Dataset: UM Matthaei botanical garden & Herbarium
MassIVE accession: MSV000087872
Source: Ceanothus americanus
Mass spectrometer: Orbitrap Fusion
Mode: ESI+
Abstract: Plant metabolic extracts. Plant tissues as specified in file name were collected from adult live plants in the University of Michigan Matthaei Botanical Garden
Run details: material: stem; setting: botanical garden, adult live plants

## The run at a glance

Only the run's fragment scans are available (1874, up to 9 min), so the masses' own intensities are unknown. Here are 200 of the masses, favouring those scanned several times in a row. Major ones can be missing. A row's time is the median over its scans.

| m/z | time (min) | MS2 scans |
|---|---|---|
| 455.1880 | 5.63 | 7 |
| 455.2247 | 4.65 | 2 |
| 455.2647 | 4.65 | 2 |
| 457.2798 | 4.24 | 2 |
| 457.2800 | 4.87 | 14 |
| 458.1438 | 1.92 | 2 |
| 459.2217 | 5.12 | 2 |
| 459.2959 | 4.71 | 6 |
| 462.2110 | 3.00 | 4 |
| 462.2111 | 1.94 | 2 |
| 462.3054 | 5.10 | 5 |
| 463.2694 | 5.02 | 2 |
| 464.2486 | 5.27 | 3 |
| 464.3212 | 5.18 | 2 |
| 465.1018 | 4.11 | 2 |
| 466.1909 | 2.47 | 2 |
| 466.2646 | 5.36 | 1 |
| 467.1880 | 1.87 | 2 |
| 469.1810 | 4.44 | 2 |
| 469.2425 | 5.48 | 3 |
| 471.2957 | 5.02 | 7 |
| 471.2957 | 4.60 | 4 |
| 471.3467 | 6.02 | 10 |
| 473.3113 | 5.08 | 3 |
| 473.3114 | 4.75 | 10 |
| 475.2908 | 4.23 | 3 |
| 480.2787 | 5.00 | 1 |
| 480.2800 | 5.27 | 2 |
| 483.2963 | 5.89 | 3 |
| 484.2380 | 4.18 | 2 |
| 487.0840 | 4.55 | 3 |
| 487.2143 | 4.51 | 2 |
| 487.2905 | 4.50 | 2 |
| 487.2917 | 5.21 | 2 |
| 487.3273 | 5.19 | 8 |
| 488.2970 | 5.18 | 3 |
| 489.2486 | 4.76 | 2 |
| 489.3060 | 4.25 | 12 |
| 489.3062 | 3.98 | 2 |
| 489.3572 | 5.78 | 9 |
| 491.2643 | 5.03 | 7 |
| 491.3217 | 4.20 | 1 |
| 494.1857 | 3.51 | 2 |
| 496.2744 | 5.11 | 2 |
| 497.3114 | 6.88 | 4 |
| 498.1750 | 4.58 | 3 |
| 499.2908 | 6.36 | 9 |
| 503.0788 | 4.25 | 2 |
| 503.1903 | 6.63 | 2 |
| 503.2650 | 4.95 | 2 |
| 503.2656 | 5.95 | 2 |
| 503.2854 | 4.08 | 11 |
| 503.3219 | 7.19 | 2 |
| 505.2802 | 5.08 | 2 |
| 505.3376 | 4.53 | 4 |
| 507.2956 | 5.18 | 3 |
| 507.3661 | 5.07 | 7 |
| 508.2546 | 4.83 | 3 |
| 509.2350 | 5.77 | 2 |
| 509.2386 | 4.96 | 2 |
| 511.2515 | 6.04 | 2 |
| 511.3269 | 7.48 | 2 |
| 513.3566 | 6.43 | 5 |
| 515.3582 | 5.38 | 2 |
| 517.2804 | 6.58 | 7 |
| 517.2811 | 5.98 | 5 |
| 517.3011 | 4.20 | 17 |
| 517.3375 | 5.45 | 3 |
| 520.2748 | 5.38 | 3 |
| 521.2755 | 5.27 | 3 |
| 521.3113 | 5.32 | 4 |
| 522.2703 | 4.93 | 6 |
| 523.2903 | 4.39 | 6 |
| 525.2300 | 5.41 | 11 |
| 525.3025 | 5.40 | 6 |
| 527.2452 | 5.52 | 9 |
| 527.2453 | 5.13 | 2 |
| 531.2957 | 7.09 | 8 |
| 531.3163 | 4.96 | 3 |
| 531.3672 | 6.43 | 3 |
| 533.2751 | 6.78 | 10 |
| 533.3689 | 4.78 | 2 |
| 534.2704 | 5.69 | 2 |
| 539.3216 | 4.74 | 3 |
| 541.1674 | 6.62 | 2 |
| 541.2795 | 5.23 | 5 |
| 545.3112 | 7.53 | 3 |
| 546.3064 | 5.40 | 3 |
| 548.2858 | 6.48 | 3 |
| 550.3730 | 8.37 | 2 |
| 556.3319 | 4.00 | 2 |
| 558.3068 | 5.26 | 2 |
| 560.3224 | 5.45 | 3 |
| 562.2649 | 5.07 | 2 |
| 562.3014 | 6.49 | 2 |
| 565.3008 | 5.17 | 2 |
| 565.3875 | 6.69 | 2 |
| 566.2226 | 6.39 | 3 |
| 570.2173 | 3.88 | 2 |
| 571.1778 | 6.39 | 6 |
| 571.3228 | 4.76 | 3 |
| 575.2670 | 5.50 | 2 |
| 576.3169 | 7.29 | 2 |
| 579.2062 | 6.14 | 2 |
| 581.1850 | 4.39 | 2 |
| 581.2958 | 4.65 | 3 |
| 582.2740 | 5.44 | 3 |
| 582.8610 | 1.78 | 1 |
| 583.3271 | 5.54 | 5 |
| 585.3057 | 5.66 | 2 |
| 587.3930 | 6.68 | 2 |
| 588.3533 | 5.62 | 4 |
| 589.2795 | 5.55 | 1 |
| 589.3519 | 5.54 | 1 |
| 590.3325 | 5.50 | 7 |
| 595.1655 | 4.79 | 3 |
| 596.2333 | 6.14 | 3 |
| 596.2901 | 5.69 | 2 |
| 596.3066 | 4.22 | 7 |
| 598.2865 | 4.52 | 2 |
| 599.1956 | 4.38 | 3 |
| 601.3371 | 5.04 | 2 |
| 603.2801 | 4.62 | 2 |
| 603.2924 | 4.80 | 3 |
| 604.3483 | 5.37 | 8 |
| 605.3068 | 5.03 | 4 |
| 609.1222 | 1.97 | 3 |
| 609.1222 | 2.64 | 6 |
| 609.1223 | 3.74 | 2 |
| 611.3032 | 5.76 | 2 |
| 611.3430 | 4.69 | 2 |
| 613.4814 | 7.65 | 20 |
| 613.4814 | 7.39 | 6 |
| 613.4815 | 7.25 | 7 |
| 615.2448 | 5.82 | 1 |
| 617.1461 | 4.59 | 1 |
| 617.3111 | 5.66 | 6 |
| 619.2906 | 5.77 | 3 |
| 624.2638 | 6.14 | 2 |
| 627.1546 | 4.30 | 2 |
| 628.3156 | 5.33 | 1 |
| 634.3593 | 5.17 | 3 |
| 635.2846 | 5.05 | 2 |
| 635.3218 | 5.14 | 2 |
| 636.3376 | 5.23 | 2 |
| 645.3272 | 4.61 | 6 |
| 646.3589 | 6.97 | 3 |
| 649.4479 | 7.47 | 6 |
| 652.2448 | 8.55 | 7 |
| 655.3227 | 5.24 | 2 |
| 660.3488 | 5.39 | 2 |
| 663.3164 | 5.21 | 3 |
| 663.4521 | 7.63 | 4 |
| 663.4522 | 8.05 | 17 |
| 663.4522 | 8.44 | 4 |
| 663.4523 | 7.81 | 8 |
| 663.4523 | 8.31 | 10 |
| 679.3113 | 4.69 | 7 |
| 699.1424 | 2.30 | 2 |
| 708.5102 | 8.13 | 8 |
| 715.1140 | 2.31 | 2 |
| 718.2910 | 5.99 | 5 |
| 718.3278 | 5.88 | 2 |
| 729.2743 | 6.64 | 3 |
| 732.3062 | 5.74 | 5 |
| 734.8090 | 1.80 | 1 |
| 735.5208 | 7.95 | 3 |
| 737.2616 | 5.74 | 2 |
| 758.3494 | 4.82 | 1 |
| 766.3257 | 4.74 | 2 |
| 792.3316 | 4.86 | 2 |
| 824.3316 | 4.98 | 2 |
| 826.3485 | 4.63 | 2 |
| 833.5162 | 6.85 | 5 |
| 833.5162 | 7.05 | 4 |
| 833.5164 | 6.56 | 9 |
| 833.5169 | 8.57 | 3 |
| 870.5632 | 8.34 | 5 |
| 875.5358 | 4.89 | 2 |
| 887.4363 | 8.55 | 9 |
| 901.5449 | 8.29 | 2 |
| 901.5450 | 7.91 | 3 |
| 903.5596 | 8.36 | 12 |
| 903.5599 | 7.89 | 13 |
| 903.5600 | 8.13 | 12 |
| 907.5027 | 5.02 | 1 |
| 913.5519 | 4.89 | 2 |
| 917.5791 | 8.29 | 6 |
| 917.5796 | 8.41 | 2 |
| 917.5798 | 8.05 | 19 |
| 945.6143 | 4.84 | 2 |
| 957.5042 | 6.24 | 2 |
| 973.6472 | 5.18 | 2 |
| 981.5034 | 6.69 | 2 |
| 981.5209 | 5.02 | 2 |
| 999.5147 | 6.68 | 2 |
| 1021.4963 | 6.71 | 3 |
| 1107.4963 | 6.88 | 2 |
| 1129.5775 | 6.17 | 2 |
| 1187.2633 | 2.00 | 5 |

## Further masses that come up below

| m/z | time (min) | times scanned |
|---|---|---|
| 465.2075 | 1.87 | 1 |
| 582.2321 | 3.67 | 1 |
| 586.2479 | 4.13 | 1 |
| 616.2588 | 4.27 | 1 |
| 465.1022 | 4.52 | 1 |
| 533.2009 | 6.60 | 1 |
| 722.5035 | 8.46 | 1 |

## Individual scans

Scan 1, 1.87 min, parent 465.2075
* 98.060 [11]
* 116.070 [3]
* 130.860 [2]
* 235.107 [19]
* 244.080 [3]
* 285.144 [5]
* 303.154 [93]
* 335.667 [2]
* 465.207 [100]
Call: Losses from the precursor: C6H10O5 to 303.154. Fragment formulas: 303.154 C13H23N2O6+, 235.107 C12H15N2O3+. Tentatively COC1=C(NC(CCC(N)=O)COC2OC(CO)C(O)C(O)C2O)CC(O)(CO)CC1=O or a related isomer (C19H32N2O11, [M+H]+). Confidence 0.51.
Ranked candidates for C19H32N2O11 [M+H]+:
COC1=C(NC(CCC(N)=O)COC2OC(CO)C(O)C(O)C2O)CC(O)(CO)CC1=O: 0.38
COC1=C(NC(CCC(N)=O)COC2C(CO)OC(O)C(O)C2O)CC(O)(CO)CC1=O: 0.18
COC1=C(NC(CO)CCC(N)=O)CC(CO)(OC2C(CO)OC(O)C(O)C2O)CC1=O: 0.03
something else: 0.41

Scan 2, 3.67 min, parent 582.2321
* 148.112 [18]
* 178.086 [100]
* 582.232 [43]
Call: Tentatively COc1cc2c(cc1O)CCN1C2Cc2ccc(OC3OC(CO)C(O)C(O)C3O)c(O)c2C1Cc1ccc(O)cc1 or a related isomer (C31H35NO10, [M+H]+). Confidence 0.51. Class: Protoberberine alkaloids and derivatives.

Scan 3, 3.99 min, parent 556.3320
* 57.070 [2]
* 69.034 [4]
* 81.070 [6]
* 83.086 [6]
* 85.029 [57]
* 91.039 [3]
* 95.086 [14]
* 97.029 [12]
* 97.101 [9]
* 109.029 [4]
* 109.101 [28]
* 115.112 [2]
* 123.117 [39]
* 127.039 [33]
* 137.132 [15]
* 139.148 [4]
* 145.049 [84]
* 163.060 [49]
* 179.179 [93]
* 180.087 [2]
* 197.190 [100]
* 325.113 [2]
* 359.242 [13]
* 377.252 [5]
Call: Tentatively CC(CCC1C(C)CC(OC2OC(CO)C(O)C(O)C2O)CC1(C)C)OC1OC(CO)C(O)C(O)C1O or a related isomer (C25H46O12, [M+NH4]+). Confidence 0.51.

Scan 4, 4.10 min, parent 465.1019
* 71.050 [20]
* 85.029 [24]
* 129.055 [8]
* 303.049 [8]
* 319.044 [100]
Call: Myricitrin, C21H20O12, [M+H]+, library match (level 2). SMILES CC1OC(Oc2c(-c3cc(O)c(O)c(O)c3)oc3cc(O)cc(O)c3c2=O)C(O)C(O)C1O A positional isomer or stereoisomer could give the same spectrum. Class: Flavonoids.

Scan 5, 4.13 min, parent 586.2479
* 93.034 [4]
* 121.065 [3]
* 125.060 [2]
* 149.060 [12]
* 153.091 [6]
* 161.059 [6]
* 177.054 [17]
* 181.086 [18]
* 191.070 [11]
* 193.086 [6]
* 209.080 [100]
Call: Tentatively Citrusin B, COc1cc(C(O)C(CO)Oc2c(OC)cc(C=CCO)cc2OC)ccc1OC1OC(CO)C(O)C(O)C1O or a related isomer (C27H36O13, [M+NH4]+). Confidence 0.52.
Ranked candidates for C27H36O13 [M+NH4]+:
Citrusin B, COc1cc(C(O)C(CO)Oc2c(OC)cc(C=CCO)cc2OC)ccc1OC1OC(CO)C(O)C(O)C1O: 0.30
Guaiacylglycerol beta-sinapyl ether 7-O-glucoside, COc1cc(C(OC2OC(CO)C(O)C(O)C2O)C(CO)Oc2c(OC)cc(C=CCO)cc2OC)ccc1O: 0.11
COc1cc(C(O)C(CO)Oc2c(OC)cc(C=CCOC3OC(CO)C(O)C(O)C3O)cc2OC)ccc1O: 0.03
something else: 0.56

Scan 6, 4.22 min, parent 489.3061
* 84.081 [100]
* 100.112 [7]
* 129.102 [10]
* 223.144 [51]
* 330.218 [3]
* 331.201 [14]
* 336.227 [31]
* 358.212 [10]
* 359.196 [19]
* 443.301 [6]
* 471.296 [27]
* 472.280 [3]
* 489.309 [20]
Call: Losses from the precursor: H2O to 471.296. C26H41N4O5+; most likely C26H40N4O5 as [M+H]+. No structure assigned. Confidence 0.85. Class: Carboxylic acids and derivatives.
Ranked candidates for C26H40N4O5 [M+H]+:
CC(C)CC1NC(=O)C(NC(=O)C2CCCN2C)C(C(C)C)Oc2ccc(cc2)C(O)CNC1=O (in silico): 0.09
CCC(C)C1NC(=O)C(NC(=O)C(N)C(C)(O)CC)C(C(C)C)Oc2ccc(cc2)C=CNC1=O (in silico): 0.03
something else: 0.88

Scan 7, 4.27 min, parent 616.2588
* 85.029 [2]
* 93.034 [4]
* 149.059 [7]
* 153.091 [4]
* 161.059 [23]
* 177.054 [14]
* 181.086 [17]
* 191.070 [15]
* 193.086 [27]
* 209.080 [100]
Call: Peaks explained: 209.080 C11H13O4+, 193.086 C11H13O3+, 181.086 C10H13O3+, 161.059 C10H9O2+. Tentatively COc1cc(C=CCO)cc(OC)c1OC(CO)C(O)c1cc(OC)c(OC2OC(CO)C(O)C(O)C2O)c(OC)c1 or a related isomer (C28H38O14, [M+NH4]+). Confidence 0.52. Class: Lignan glycosides.
Ranked candidates for C28H38O14 [M+NH4]+:
COc1cc(C=CCO)cc(OC)c1OC(CO)C(O)c1cc(OC)c(OC2OC(CO)C(O)C(O)C2O)c(OC)c1: 0.11
COc1cc(C(O)C(COC2OC(CO)C(O)C(O)C2O)Oc2c(OC)cc(C=CCO)cc2OC)cc(OC)c1O: 0.09
COc1cc(C(O)C(CO)Oc2c(OC)cc(C=CCOC3OC(CO)C(O)C(O)C3O)cc2OC)cc(OC)c1O: 0.04
COc1cc(C(O)C(COC2C(O)OC(CO)C(O)C2O)Oc2c(OC)cc(C=CCO)cc2OC)cc(OC)c1O: 0.03
something else: 0.73

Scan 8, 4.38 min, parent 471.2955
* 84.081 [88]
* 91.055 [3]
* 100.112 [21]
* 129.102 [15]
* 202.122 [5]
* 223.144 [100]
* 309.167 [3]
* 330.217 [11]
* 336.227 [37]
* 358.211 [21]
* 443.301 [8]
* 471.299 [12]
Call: Tentatively Ceanothine C, CC(C)CC1NC(=O)C(NC(=O)C2CCCN2C)C(C(C)C)Oc2ccc(cc2)C=CNC1=O or a related isomer (C26H38N4O4, [M+H]+). Confidence 0.51.
Ranked candidates for C26H38N4O4 [M+H]+:
Ceanothine C, CC(C)CC1NC(=O)C(NC(=O)C2CCCN2C)C(C(C)C)Oc2ccc(cc2)C=CNC1=O: 0.23
CCC(C)C1NC(=O)C(NC(=O)C2CCCN2C)C(C(C)C)Oc2ccc(cc2)C=CNC1=O (in silico): 0.07
CCCCC1NC(=O)C(NC(=O)C2CCCN2C)C(C(C)C)Oc2ccc(cc2)C=CNC1=O: 0.06
CCC1(C)Oc2ccc(cc2)C=CNC(=O)C(CC(C)C)NC(=O)C1NC(=O)C1CCCN1C: 0.05
something else: 0.59

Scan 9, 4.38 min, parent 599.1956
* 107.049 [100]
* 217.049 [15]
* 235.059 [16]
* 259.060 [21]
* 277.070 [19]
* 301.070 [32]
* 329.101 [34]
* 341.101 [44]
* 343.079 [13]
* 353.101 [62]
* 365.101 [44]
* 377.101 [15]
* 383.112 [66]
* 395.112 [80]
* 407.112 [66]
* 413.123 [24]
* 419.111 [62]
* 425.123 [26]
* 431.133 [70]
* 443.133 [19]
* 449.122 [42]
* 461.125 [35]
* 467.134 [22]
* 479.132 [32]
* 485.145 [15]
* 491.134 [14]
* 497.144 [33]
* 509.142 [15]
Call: Assigned ions: 431.133 C22H23O9+, 419.111 C24H19O7+, 107.049 C7H7O+. [M+H]+ of C27H34O15; best candidate, uncertain: Phloretin + C-Hex, C-Hex, O=C(CCc1ccc(O)cc1)c1c(O)c(C2OC(CO)C(O)C(O)C2O)c(O)c(C2OC(CO)C(O)C(O)C2O)c1O. Confidence 0.52. Class: Linear 1,3-diarylpropanoids.
Ranked candidates for C27H34O15 [M+H]+:
Phloretin + C-Hex, C-Hex, O=C(CCc1ccc(O)cc1)c1c(O)c(C2OC(CO)C(O)C(O)C2O)c(O)c(C2OC(CO)C(O)C(O)C2O)c1O: 0.52
O=C(CCc1cc(C2OC(CO)C(O)C(O)C2O)c(O)c(C2OC(CO)C(O)C(O)C2O)c1)c1c(O)cc(O)cc1O: 0.03
something else: 0.45

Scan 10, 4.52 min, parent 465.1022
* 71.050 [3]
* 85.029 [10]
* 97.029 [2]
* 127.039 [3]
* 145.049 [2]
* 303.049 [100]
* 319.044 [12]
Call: Hyperoside, C21H20O12, [M+H]+, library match (level 2). SMILES O=c1c(OC2OC(CO)C(O)C(O)C2O)c(-c2ccc(O)c(O)c2)oc2cc(O)cc(O)c12 Alternative with the same formula: Isoquercitroside (O=c1c(OC2OC(C(O)CO)C(O)C2O)c(-c2ccc(O)c(O)c2)oc2cc(O)cc(O)c12). Belongs to Flavonoids.

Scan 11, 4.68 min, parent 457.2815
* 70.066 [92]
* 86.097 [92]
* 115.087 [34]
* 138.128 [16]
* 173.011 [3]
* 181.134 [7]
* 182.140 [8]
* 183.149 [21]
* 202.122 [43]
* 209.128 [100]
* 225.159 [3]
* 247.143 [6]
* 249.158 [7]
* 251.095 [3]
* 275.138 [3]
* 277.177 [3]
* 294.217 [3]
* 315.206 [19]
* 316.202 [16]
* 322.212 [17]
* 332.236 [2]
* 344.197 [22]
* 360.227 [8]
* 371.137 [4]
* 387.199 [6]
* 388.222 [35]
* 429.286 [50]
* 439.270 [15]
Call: C25H37N4O4+; most likely C25H36N4O4 as [M+H]+. No structure assigned. Confidence 0.97. Class: Carboxylic acids and derivatives.

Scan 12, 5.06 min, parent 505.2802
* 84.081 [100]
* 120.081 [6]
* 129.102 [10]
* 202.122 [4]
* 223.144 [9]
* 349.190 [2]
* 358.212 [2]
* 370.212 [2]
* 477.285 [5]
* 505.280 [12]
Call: Tentatively Ceanothine B, CC(C)C1Oc2ccc(cc2)C=CNC(=O)C(Cc2ccccc2)NC(=O)C1NC(=O)C1CCCN1C or a related isomer (C29H36N4O4, [M+H]+). Confidence 0.50.

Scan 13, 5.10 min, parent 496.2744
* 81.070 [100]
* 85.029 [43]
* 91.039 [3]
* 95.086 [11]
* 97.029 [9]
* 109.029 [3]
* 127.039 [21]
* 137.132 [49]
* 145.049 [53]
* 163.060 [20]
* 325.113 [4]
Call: Assigned product ions: 163.060 C6H11O5+, 145.049 C6H9O4+, 137.132 C10H17+, 127.039 C6H7O3+, 85.029 C4H5O2+, 81.070 C6H9+. Tentatively Jasminoside N, CC(C)=CCCC(C)=CCOC1OC(COC2OC(CO)C(O)C(O)C2O)C(O)C(O)C1O or a related isomer (C22H38O11, [M+NH4]+). Confidence 0.51. Class: Prenol lipids.
Ranked candidates for C22H38O11 [M+NH4]+:
Jasminoside N, CC(C)=CCCC(C)=CCOC1OC(COC2OC(CO)C(O)C(O)C2O)C(O)C(O)C1O: 0.12
C=CC(C)(CCC=C(C)C)OC1OC(CO)C(OC2OC(CO)C(O)C(O)C2O)C(O)C1O: 0.09
CC(C)=CCCC(C)=CCOC1OC(CO)C(OC2OC(CO)C(O)C(O)C2O)C(O)C1O: 0.06
C=CC(C)(CCC=C(C)C)OC1OC(COC2OC(CO)C(O)C(O)C2O)C(O)C(O)C1O (in silico): 0.03
something else: 0.70

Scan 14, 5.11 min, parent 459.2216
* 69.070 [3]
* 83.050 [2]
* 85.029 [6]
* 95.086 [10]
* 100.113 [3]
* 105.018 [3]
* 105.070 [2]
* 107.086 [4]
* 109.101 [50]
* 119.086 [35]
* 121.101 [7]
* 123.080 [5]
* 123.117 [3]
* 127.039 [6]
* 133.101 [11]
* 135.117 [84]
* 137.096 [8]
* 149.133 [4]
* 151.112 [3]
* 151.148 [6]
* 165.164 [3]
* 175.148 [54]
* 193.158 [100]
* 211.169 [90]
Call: Losses from the precursor: C12H20O10 to 135.117. Fragments: 211.169 C13H23O2+, 193.158 C13H21O+, 175.148 C13H19+, 135.117 C10H15+. Tentatively CC1=CC(=O)CC(C)(C)C1CCC(C)OC1OC(COC(=O)CC(=O)O)C(O)C(O)C1O or a related isomer (C22H34O10, [M+H]+). Confidence 0.70. Class: Fatty Acyls.

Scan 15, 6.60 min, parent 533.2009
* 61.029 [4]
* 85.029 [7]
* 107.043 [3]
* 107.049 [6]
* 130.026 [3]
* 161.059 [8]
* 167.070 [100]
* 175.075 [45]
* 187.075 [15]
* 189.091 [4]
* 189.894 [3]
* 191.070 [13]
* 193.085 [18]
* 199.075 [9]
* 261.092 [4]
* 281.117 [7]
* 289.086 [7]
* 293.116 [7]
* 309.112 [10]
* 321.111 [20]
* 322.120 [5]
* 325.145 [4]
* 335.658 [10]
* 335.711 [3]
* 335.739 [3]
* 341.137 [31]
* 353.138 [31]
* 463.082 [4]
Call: Losses from the precursor: C6H12O6 to 353.138. Tentatively COc1cc(C2Oc3c(OC)cc(C=CCO)cc3C2COC2OC(CO)C(O)C(O)C2O)cc(OC)c1O or a related isomer (C27H34O12, [M+H-H2O]+). Confidence 0.52. Class: 2-arylbenzofuran flavonoids.

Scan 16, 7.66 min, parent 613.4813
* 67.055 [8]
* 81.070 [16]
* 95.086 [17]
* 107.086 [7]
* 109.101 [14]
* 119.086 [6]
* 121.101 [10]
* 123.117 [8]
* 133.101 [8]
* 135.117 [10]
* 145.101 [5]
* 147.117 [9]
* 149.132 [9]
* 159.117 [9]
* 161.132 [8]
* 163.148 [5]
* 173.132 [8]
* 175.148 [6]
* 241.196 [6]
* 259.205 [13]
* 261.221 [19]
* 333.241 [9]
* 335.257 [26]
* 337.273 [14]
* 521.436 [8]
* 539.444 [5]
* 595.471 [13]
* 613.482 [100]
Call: C39H65O5+; most likely C39H64O5 as [M+H]+. No structure assigned. Confidence 0.98. Class: Glycerolipids.

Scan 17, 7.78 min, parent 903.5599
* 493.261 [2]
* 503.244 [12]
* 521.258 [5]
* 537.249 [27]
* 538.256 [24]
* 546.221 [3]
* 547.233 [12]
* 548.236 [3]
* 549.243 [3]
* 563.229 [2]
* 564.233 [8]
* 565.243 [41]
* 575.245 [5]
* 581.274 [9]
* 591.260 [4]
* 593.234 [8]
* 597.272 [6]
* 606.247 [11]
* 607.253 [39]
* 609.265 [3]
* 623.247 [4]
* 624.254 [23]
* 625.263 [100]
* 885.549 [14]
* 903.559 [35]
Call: Losses from the precursor: H2O to 885.549. Tentatively C=Cc1c(C)c2cc3nc(c4c5nc(cc6[nH]c(cc1[nH]2)c(C)c6CC)C(C)=C5C(=O)OC4(O)C(=O)OC)C(CCC(=O)OCC=C(C)CCCC(C)CCCC(C)CCCC(C)C)C3C or a related isomer (C55H74N4O7, [M+H]+). Confidence 0.61. Class: Tetrapyrroles and derivatives.

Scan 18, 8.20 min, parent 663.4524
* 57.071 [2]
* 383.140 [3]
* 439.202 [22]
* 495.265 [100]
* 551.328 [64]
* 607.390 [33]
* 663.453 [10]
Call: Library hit: Tris(2,4-di-tert-butylphenyl)phosphate; C42H63O4P; [M+H]+; CC(C)(C)c1ccc(OP(=O)(Oc2ccc(C(C)(C)C)cc2C(C)(C)C)Oc2ccc(C(C)(C)C)cc2C(C)(C)C)c(C(C)(C)C)c1. Belongs to Organic phosphoric acids and derivatives.

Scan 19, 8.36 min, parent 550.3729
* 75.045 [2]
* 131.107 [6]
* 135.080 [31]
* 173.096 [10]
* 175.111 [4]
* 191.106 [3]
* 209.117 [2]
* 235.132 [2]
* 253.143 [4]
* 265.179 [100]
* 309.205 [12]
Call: [M+NH4]+ of C31H48O7; best candidate, uncertain: CCCCOCCOCC(O)COc1ccc(C(C)(C)c2ccc(OCC(O)COCCCC)cc2)cc1. Confidence 0.65. Class: Benzene and substituted derivatives.
Ranked candidates for C31H48O7 [M+NH4]+:
CCCCOCCOCC(O)COc1ccc(C(C)(C)c2ccc(OCC(O)COCCCC)cc2)cc1: 0.65
CC(C)COCCOCC(O)COc1ccc(C(C)(C)c2ccc(OCC(O)COCC(C)C)cc2)cc1 (in silico): 0.03
something else: 0.32

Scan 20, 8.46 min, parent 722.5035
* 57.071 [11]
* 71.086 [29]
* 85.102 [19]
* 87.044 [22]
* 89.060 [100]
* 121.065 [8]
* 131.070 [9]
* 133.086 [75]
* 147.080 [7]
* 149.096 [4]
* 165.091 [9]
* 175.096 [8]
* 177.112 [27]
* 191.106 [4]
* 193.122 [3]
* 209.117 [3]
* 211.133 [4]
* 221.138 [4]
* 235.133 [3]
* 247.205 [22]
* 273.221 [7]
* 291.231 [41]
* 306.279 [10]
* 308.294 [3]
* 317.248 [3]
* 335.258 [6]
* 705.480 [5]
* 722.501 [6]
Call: Tentatively CCCCCCCCCc1ccc(OCCOCCOCCOCCOCCOCCOCCOCCOCCOCCOCCO)cc1 or a related isomer (C37H68O12, [M+NH4]+). Confidence 0.52. Class: Phenol ethers.
Ranked candidates for C37H68O12 [M+NH4]+:
CCCCCCCCCc1ccc(OCCOCCOCCOCCOCCOCCOCCOCCOCCOCCOCCO)cc1: 0.37
CCCCCCC(C)(C)c1ccc(OCCOCCOCCOCCOCCOCCOCCOCCOCCOCCOCCO)cc1: 0.11
CCC(C)CCC(CC)c1ccc(OCCOCCOCCOCCOCCOCCOCCOCCOCCOCCOCCO)cc1: 0.06
something else: 0.46

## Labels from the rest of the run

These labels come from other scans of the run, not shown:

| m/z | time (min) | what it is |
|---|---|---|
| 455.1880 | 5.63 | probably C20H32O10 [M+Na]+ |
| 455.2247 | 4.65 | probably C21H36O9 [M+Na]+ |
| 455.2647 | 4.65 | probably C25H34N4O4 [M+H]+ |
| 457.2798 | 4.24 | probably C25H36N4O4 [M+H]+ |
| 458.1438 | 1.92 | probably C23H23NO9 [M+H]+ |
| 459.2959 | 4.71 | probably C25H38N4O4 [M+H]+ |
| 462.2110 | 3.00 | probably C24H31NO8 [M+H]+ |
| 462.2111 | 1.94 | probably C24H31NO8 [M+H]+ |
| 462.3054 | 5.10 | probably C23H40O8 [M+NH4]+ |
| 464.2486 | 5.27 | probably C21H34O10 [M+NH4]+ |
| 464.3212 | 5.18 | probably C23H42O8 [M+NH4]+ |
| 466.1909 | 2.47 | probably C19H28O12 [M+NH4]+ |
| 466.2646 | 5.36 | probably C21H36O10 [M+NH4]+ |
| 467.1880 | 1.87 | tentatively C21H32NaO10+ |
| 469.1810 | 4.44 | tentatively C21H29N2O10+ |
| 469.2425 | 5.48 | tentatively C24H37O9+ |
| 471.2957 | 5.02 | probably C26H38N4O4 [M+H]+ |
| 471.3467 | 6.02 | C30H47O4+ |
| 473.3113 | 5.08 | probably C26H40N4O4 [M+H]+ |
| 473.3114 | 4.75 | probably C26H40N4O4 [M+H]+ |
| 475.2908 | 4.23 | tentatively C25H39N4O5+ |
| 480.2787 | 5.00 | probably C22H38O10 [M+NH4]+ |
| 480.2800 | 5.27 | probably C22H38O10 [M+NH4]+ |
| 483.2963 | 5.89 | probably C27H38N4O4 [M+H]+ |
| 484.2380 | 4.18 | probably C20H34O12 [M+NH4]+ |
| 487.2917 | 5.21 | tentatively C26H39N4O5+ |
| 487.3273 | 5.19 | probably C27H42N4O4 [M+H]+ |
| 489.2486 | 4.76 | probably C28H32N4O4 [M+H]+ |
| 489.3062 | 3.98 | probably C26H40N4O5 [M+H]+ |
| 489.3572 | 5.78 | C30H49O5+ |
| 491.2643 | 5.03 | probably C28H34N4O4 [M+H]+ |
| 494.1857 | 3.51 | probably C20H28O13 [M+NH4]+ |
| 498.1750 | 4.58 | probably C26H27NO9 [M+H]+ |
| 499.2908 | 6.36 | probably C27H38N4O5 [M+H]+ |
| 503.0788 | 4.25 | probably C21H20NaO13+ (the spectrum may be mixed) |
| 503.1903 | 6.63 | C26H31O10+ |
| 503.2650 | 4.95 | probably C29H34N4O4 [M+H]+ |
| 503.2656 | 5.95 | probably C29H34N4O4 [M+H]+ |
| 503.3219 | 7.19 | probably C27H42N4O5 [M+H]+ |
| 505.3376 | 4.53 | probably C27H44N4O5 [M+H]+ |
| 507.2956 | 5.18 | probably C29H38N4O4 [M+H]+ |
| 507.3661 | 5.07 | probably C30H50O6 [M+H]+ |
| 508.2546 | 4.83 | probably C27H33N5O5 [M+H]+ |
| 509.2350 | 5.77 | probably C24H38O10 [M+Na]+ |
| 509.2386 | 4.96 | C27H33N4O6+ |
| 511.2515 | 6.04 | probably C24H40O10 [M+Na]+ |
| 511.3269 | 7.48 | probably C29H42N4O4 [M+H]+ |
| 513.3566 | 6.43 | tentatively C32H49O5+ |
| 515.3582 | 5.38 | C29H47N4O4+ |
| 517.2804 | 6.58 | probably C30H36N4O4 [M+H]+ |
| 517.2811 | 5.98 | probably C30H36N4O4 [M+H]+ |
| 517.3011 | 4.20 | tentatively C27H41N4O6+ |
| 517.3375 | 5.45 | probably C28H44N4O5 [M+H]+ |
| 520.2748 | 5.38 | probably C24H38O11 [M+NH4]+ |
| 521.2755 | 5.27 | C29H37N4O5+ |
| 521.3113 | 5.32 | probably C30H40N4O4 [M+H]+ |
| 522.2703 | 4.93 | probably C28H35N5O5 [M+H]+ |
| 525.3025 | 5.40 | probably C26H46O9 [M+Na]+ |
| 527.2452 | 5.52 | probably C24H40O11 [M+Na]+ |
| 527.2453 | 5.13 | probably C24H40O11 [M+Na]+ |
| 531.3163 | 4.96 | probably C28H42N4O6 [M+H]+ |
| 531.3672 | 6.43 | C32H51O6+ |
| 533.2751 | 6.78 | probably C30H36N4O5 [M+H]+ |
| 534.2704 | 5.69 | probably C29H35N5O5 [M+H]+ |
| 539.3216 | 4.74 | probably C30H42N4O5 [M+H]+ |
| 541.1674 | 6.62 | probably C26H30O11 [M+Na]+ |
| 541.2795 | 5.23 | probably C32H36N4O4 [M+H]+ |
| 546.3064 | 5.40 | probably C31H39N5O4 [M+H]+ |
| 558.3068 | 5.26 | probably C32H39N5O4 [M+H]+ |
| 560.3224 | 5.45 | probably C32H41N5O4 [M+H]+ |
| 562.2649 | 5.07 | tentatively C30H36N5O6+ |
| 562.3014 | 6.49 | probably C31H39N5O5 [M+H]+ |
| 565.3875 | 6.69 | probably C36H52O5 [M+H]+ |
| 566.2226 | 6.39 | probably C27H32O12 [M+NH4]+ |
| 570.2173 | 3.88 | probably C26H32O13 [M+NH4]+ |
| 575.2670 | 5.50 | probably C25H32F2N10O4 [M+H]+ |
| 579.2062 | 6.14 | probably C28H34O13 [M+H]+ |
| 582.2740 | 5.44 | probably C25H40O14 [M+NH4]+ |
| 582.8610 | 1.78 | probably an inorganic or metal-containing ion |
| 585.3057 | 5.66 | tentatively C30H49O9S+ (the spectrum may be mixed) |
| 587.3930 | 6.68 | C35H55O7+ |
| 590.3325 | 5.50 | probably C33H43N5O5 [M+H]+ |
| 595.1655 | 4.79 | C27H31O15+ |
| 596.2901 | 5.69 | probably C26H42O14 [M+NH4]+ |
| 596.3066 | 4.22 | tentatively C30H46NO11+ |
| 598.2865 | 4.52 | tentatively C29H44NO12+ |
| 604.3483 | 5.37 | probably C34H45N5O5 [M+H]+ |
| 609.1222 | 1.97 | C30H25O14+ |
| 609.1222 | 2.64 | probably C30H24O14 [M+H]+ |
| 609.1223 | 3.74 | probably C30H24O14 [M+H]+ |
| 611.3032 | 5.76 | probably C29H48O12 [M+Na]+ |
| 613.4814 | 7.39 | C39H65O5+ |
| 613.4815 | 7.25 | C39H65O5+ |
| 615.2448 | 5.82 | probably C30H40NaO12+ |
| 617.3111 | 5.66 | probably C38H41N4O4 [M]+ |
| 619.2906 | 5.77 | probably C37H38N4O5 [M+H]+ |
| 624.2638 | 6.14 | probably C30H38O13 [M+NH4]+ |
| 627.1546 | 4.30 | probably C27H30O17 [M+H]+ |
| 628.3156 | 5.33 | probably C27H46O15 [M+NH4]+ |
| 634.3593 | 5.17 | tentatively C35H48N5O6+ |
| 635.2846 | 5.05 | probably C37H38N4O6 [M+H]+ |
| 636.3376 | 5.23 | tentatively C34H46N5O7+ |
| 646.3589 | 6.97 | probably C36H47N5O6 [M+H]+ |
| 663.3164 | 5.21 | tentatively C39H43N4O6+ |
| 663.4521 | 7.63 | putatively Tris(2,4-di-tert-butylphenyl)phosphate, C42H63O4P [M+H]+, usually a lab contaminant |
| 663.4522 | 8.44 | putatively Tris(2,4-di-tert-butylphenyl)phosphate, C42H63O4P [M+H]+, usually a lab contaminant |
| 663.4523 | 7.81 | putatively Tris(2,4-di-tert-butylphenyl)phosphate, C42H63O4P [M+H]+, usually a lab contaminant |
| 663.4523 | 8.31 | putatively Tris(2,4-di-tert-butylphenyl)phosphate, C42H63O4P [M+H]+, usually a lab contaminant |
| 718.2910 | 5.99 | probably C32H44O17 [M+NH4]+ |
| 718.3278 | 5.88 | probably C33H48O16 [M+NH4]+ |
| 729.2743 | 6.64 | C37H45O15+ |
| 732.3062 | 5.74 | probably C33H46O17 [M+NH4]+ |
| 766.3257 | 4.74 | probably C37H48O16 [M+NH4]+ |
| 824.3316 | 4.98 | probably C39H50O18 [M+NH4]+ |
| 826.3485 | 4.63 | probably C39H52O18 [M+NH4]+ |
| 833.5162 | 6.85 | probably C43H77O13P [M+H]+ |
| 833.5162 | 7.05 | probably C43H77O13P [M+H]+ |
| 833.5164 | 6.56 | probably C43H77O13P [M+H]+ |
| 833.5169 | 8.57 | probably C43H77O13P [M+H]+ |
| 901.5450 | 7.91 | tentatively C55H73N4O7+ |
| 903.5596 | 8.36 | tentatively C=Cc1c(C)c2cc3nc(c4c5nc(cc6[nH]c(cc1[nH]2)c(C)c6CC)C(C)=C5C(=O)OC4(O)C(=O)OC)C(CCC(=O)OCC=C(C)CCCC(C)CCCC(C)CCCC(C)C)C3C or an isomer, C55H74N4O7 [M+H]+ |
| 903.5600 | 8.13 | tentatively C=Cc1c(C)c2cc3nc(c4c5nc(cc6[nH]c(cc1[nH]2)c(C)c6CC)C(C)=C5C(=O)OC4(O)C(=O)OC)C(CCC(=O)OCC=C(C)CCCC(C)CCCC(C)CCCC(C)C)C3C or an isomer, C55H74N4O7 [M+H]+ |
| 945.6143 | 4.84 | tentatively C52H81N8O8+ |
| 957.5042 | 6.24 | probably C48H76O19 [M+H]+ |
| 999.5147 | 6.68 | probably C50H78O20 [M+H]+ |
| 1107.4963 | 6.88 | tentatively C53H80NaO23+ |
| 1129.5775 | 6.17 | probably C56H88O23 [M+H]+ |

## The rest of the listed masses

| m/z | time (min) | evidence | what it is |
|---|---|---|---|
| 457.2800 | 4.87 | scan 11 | probably C25H36N4O4 [M+H]+ |
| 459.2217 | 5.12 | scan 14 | tentatively CC1=CC(=O)CC(C)(C)C1CCC(C)OC1OC(COC(=O)CC(=O)O)C(O)C(O)C1O or an isomer, C22H34O10 [M+H]+ |
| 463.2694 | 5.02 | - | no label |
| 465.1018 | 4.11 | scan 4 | putatively Myricitrin or an isomer, C21H20O12 [M+H]+ |
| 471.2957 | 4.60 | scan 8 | tentatively Ceanothine C or an isomer, C26H38N4O4 [M+H]+ |
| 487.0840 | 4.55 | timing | probably [M+Na]+ of the molecule that gives 465.1022 (putatively Hyperoside or an isomer) |
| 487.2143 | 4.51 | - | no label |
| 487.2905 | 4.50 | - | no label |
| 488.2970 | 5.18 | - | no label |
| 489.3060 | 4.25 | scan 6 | probably C26H40N4O5 [M+H]+ |
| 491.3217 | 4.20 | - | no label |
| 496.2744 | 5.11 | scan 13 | tentatively Jasminoside N or an isomer, C22H38O11 [M+NH4]+ |
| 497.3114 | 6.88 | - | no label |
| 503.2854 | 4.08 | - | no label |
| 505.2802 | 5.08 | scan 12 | tentatively Ceanothine B or an isomer, C29H36N4O4 [M+H]+ |
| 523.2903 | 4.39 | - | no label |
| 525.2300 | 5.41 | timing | probably [M+Na]+ of the molecule that gives 520.2748 (C24H38O11) |
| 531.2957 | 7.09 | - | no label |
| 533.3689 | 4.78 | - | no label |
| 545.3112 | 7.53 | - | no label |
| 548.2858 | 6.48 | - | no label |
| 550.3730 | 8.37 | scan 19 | tentatively CCCCOCCOCC(O)COc1ccc(C(C)(C)c2ccc(OCC(O)COCCCC)cc2)cc1, C31H48O7 [M+NH4]+, usually a lab contaminant |
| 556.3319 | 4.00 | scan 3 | tentatively CC(CCC1C(C)CC(OC2OC(CO)C(O)C(O)C2O)CC1(C)C)OC1OC(CO)C(O)C(O)C1O or an isomer, C25H46O12 [M+NH4]+ |
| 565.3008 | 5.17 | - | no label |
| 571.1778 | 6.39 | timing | probably [M+Na]+ of the molecule that gives 566.2226 (C27H32O12) |
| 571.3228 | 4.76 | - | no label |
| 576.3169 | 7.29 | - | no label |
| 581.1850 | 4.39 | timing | probably [M+H-H2O]+ of the molecule that gives 599.1956 (tentatively Phloretin + C-Hex, C-Hex) |
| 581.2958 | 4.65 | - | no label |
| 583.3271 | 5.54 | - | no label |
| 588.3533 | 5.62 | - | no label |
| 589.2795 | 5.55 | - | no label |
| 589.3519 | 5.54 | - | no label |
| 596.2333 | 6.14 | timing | probably [M+NH4]+ of the molecule that gives 579.2062 (C28H34O13) |
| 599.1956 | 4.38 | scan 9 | tentatively Phloretin + C-Hex, C-Hex, C27H34O15 [M+H]+ |
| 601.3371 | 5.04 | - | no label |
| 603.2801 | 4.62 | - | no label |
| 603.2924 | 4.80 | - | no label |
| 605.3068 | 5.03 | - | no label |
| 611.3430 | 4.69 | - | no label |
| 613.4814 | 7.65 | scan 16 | probably C39H64O5 [M+H]+ |
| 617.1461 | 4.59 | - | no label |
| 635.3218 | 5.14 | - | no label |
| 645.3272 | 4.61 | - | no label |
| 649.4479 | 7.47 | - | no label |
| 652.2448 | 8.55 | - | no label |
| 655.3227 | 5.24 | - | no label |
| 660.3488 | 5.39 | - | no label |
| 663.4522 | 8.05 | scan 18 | putatively Tris(2,4-di-tert-butylphenyl)phosphate, C42H63O4P [M+H]+, usually a lab contaminant |
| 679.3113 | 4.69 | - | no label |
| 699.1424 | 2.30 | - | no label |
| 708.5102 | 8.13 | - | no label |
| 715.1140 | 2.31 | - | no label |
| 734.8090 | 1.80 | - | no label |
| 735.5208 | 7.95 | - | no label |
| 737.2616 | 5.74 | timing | probably [M+Na]+ of the molecule that gives 732.3062 (C33H46O17) |
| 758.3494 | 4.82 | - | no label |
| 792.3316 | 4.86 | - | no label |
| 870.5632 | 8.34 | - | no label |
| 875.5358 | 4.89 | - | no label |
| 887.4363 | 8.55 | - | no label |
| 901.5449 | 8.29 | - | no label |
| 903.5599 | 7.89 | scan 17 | tentatively C=Cc1c(C)c2cc3nc(c4c5nc(cc6[nH]c(cc1[nH]2)c(C)c6CC)C(C)=C5C(=O)OC4(O)C(=O)OC)C(CCC(=O)OCC=C(C)CCCC(C)CCCC(C)CCCC(C)C)C3C or an isomer, C55H74N4O7 [M+H]+ |
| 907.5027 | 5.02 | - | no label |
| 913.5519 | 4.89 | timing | probably [2M+H]+ of the molecule that gives 457.2800 (C25H36N4O4) |
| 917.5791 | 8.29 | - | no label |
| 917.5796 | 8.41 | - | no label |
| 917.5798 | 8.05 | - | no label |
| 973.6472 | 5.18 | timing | probably [2M+H]+ of the molecule that gives 487.3273 (C27H42N4O4) |
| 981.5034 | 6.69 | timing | probably [M+H-H2O]+ of the molecule that gives 999.5147 (C50H78O20) |
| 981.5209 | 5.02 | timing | probably [2M+H]+ of the molecule that gives 491.2643 (C28H34N4O4) |
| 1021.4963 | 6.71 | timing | probably [M+Na]+ of the molecule that gives 999.5147 (C50H78O20) |
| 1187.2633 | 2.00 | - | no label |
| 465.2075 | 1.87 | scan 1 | tentatively COC1=C(NC(CCC(N)=O)COC2OC(CO)C(O)C(O)C2O)CC(O)(CO)CC1=O or an isomer, C19H32N2O11 [M+H]+ |
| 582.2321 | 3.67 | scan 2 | tentatively COc1cc2c(cc1O)CCN1C2Cc2ccc(OC3OC(CO)C(O)C(O)C3O)c(O)c2C1Cc1ccc(O)cc1 or an isomer, C31H35NO10 [M+H]+ |
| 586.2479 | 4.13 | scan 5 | tentatively Citrusin B or an isomer, C27H36O13 [M+NH4]+ |
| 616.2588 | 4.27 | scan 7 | tentatively COc1cc(C=CCO)cc(OC)c1OC(CO)C(O)c1cc(OC)c(OC2OC(CO)C(O)C(O)C2O)c(OC)c1 or an isomer, C28H38O14 [M+NH4]+ |
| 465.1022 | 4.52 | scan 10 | putatively Hyperoside or an isomer, C21H20O12 [M+H]+ |
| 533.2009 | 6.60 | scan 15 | tentatively COc1cc(C2Oc3c(OC)cc(C=CCO)cc3C2COC2OC(CO)C(O)C(O)C2O)cc(OC)c1O or an isomer, C27H34O12 [M+H-H2O]+ |
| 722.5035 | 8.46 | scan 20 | tentatively CCCCCCCCCc1ccc(OCCOCCOCCOCCOCCOCCOCCOCCOCCOCCOCCO)cc1 or an isomer, C37H68O12 [M+NH4]+, usually a lab contaminant |

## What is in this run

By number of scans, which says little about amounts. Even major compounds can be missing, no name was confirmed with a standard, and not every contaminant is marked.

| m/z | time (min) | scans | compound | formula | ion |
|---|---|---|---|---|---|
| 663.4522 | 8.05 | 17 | putatively Tris(2,4-di-tert-butylphenyl)phosphate, usually a lab contaminant | C42H63O4P | [M+H]+ |
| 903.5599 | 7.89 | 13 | tentatively C=Cc1c(C)c2cc3nc(c4c5nc(cc6[nH]c(cc1[nH]2)c(C)c6CC)C(C)=C5C(=O)OC4(O)C(=O)OC)C(CCC(=O)OCC=C(C)CCCC(C)CCCC(C)CCCC(C)C)C3C or an isomer | C55H74N4O7 | [M+H]+ |
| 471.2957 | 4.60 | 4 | tentatively Ceanothine C or an isomer | C26H38N4O4 | [M+H]+ |
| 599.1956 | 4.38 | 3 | tentatively Phloretin + C-Hex, C-Hex | C27H34O15 | [M+H]+ |
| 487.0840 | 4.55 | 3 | putatively Hyperoside or an isomer | C21H20O12 | probably [M+Na]+ |
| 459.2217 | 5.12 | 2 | tentatively CC1=CC(=O)CC(C)(C)C1CCC(C)OC1OC(COC(=O)CC(=O)O)C(O)C(O)C1O or an isomer | C22H34O10 | [M+H]+ |
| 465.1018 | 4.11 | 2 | putatively Myricitrin or an isomer | C21H20O12 | [M+H]+ |
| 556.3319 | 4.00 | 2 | tentatively CC(CCC1C(C)CC(OC2OC(CO)C(O)C(O)C2O)CC1(C)C)OC1OC(CO)C(O)C(O)C1O or an isomer | C25H46O12 | [M+NH4]+ |
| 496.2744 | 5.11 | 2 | tentatively Jasminoside N or an isomer | C22H38O11 | [M+NH4]+ |
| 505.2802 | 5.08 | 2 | tentatively Ceanothine B or an isomer | C29H36N4O4 | [M+H]+ |
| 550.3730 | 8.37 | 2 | tentatively CCCCOCCOCC(O)COc1ccc(C(C)(C)c2ccc(OCC(O)COCCCC)cc2)cc1, usually a lab contaminant | C31H48O7 | [M+NH4]+ |
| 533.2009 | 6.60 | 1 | tentatively COc1cc(C2Oc3c(OC)cc(C=CCO)cc3C2COC2OC(CO)C(O)C(O)C2O)cc(OC)c1O or an isomer | C27H34O12 | [M+H-H2O]+ |
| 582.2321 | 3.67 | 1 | tentatively COc1cc2c(cc1O)CCN1C2Cc2ccc(OC3OC(CO)C(O)C(O)C3O)c(O)c2C1Cc1ccc(O)cc1 or an isomer | C31H35NO10 | [M+H]+ |
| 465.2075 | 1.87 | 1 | tentatively COC1=C(NC(CCC(N)=O)COC2OC(CO)C(O)C(O)C2O)CC(O)(CO)CC1=O or an isomer | C19H32N2O11 | [M+H]+ |
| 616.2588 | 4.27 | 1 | tentatively COc1cc(C=CCO)cc(OC)c1OC(CO)C(O)c1cc(OC)c(OC2OC(CO)C(O)C(O)C2O)c(OC)c1 or an isomer | C28H38O14 | [M+NH4]+ |
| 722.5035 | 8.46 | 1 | tentatively CCCCCCCCCc1ccc(OCCOCCOCCOCCOCCOCCOCCOCCOCCOCCOCCO)cc1 or an isomer, usually a lab contaminant | C37H68O12 | [M+NH4]+ |
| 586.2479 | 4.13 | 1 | tentatively Citrusin B or an isomer | C27H36O13 | [M+NH4]+ |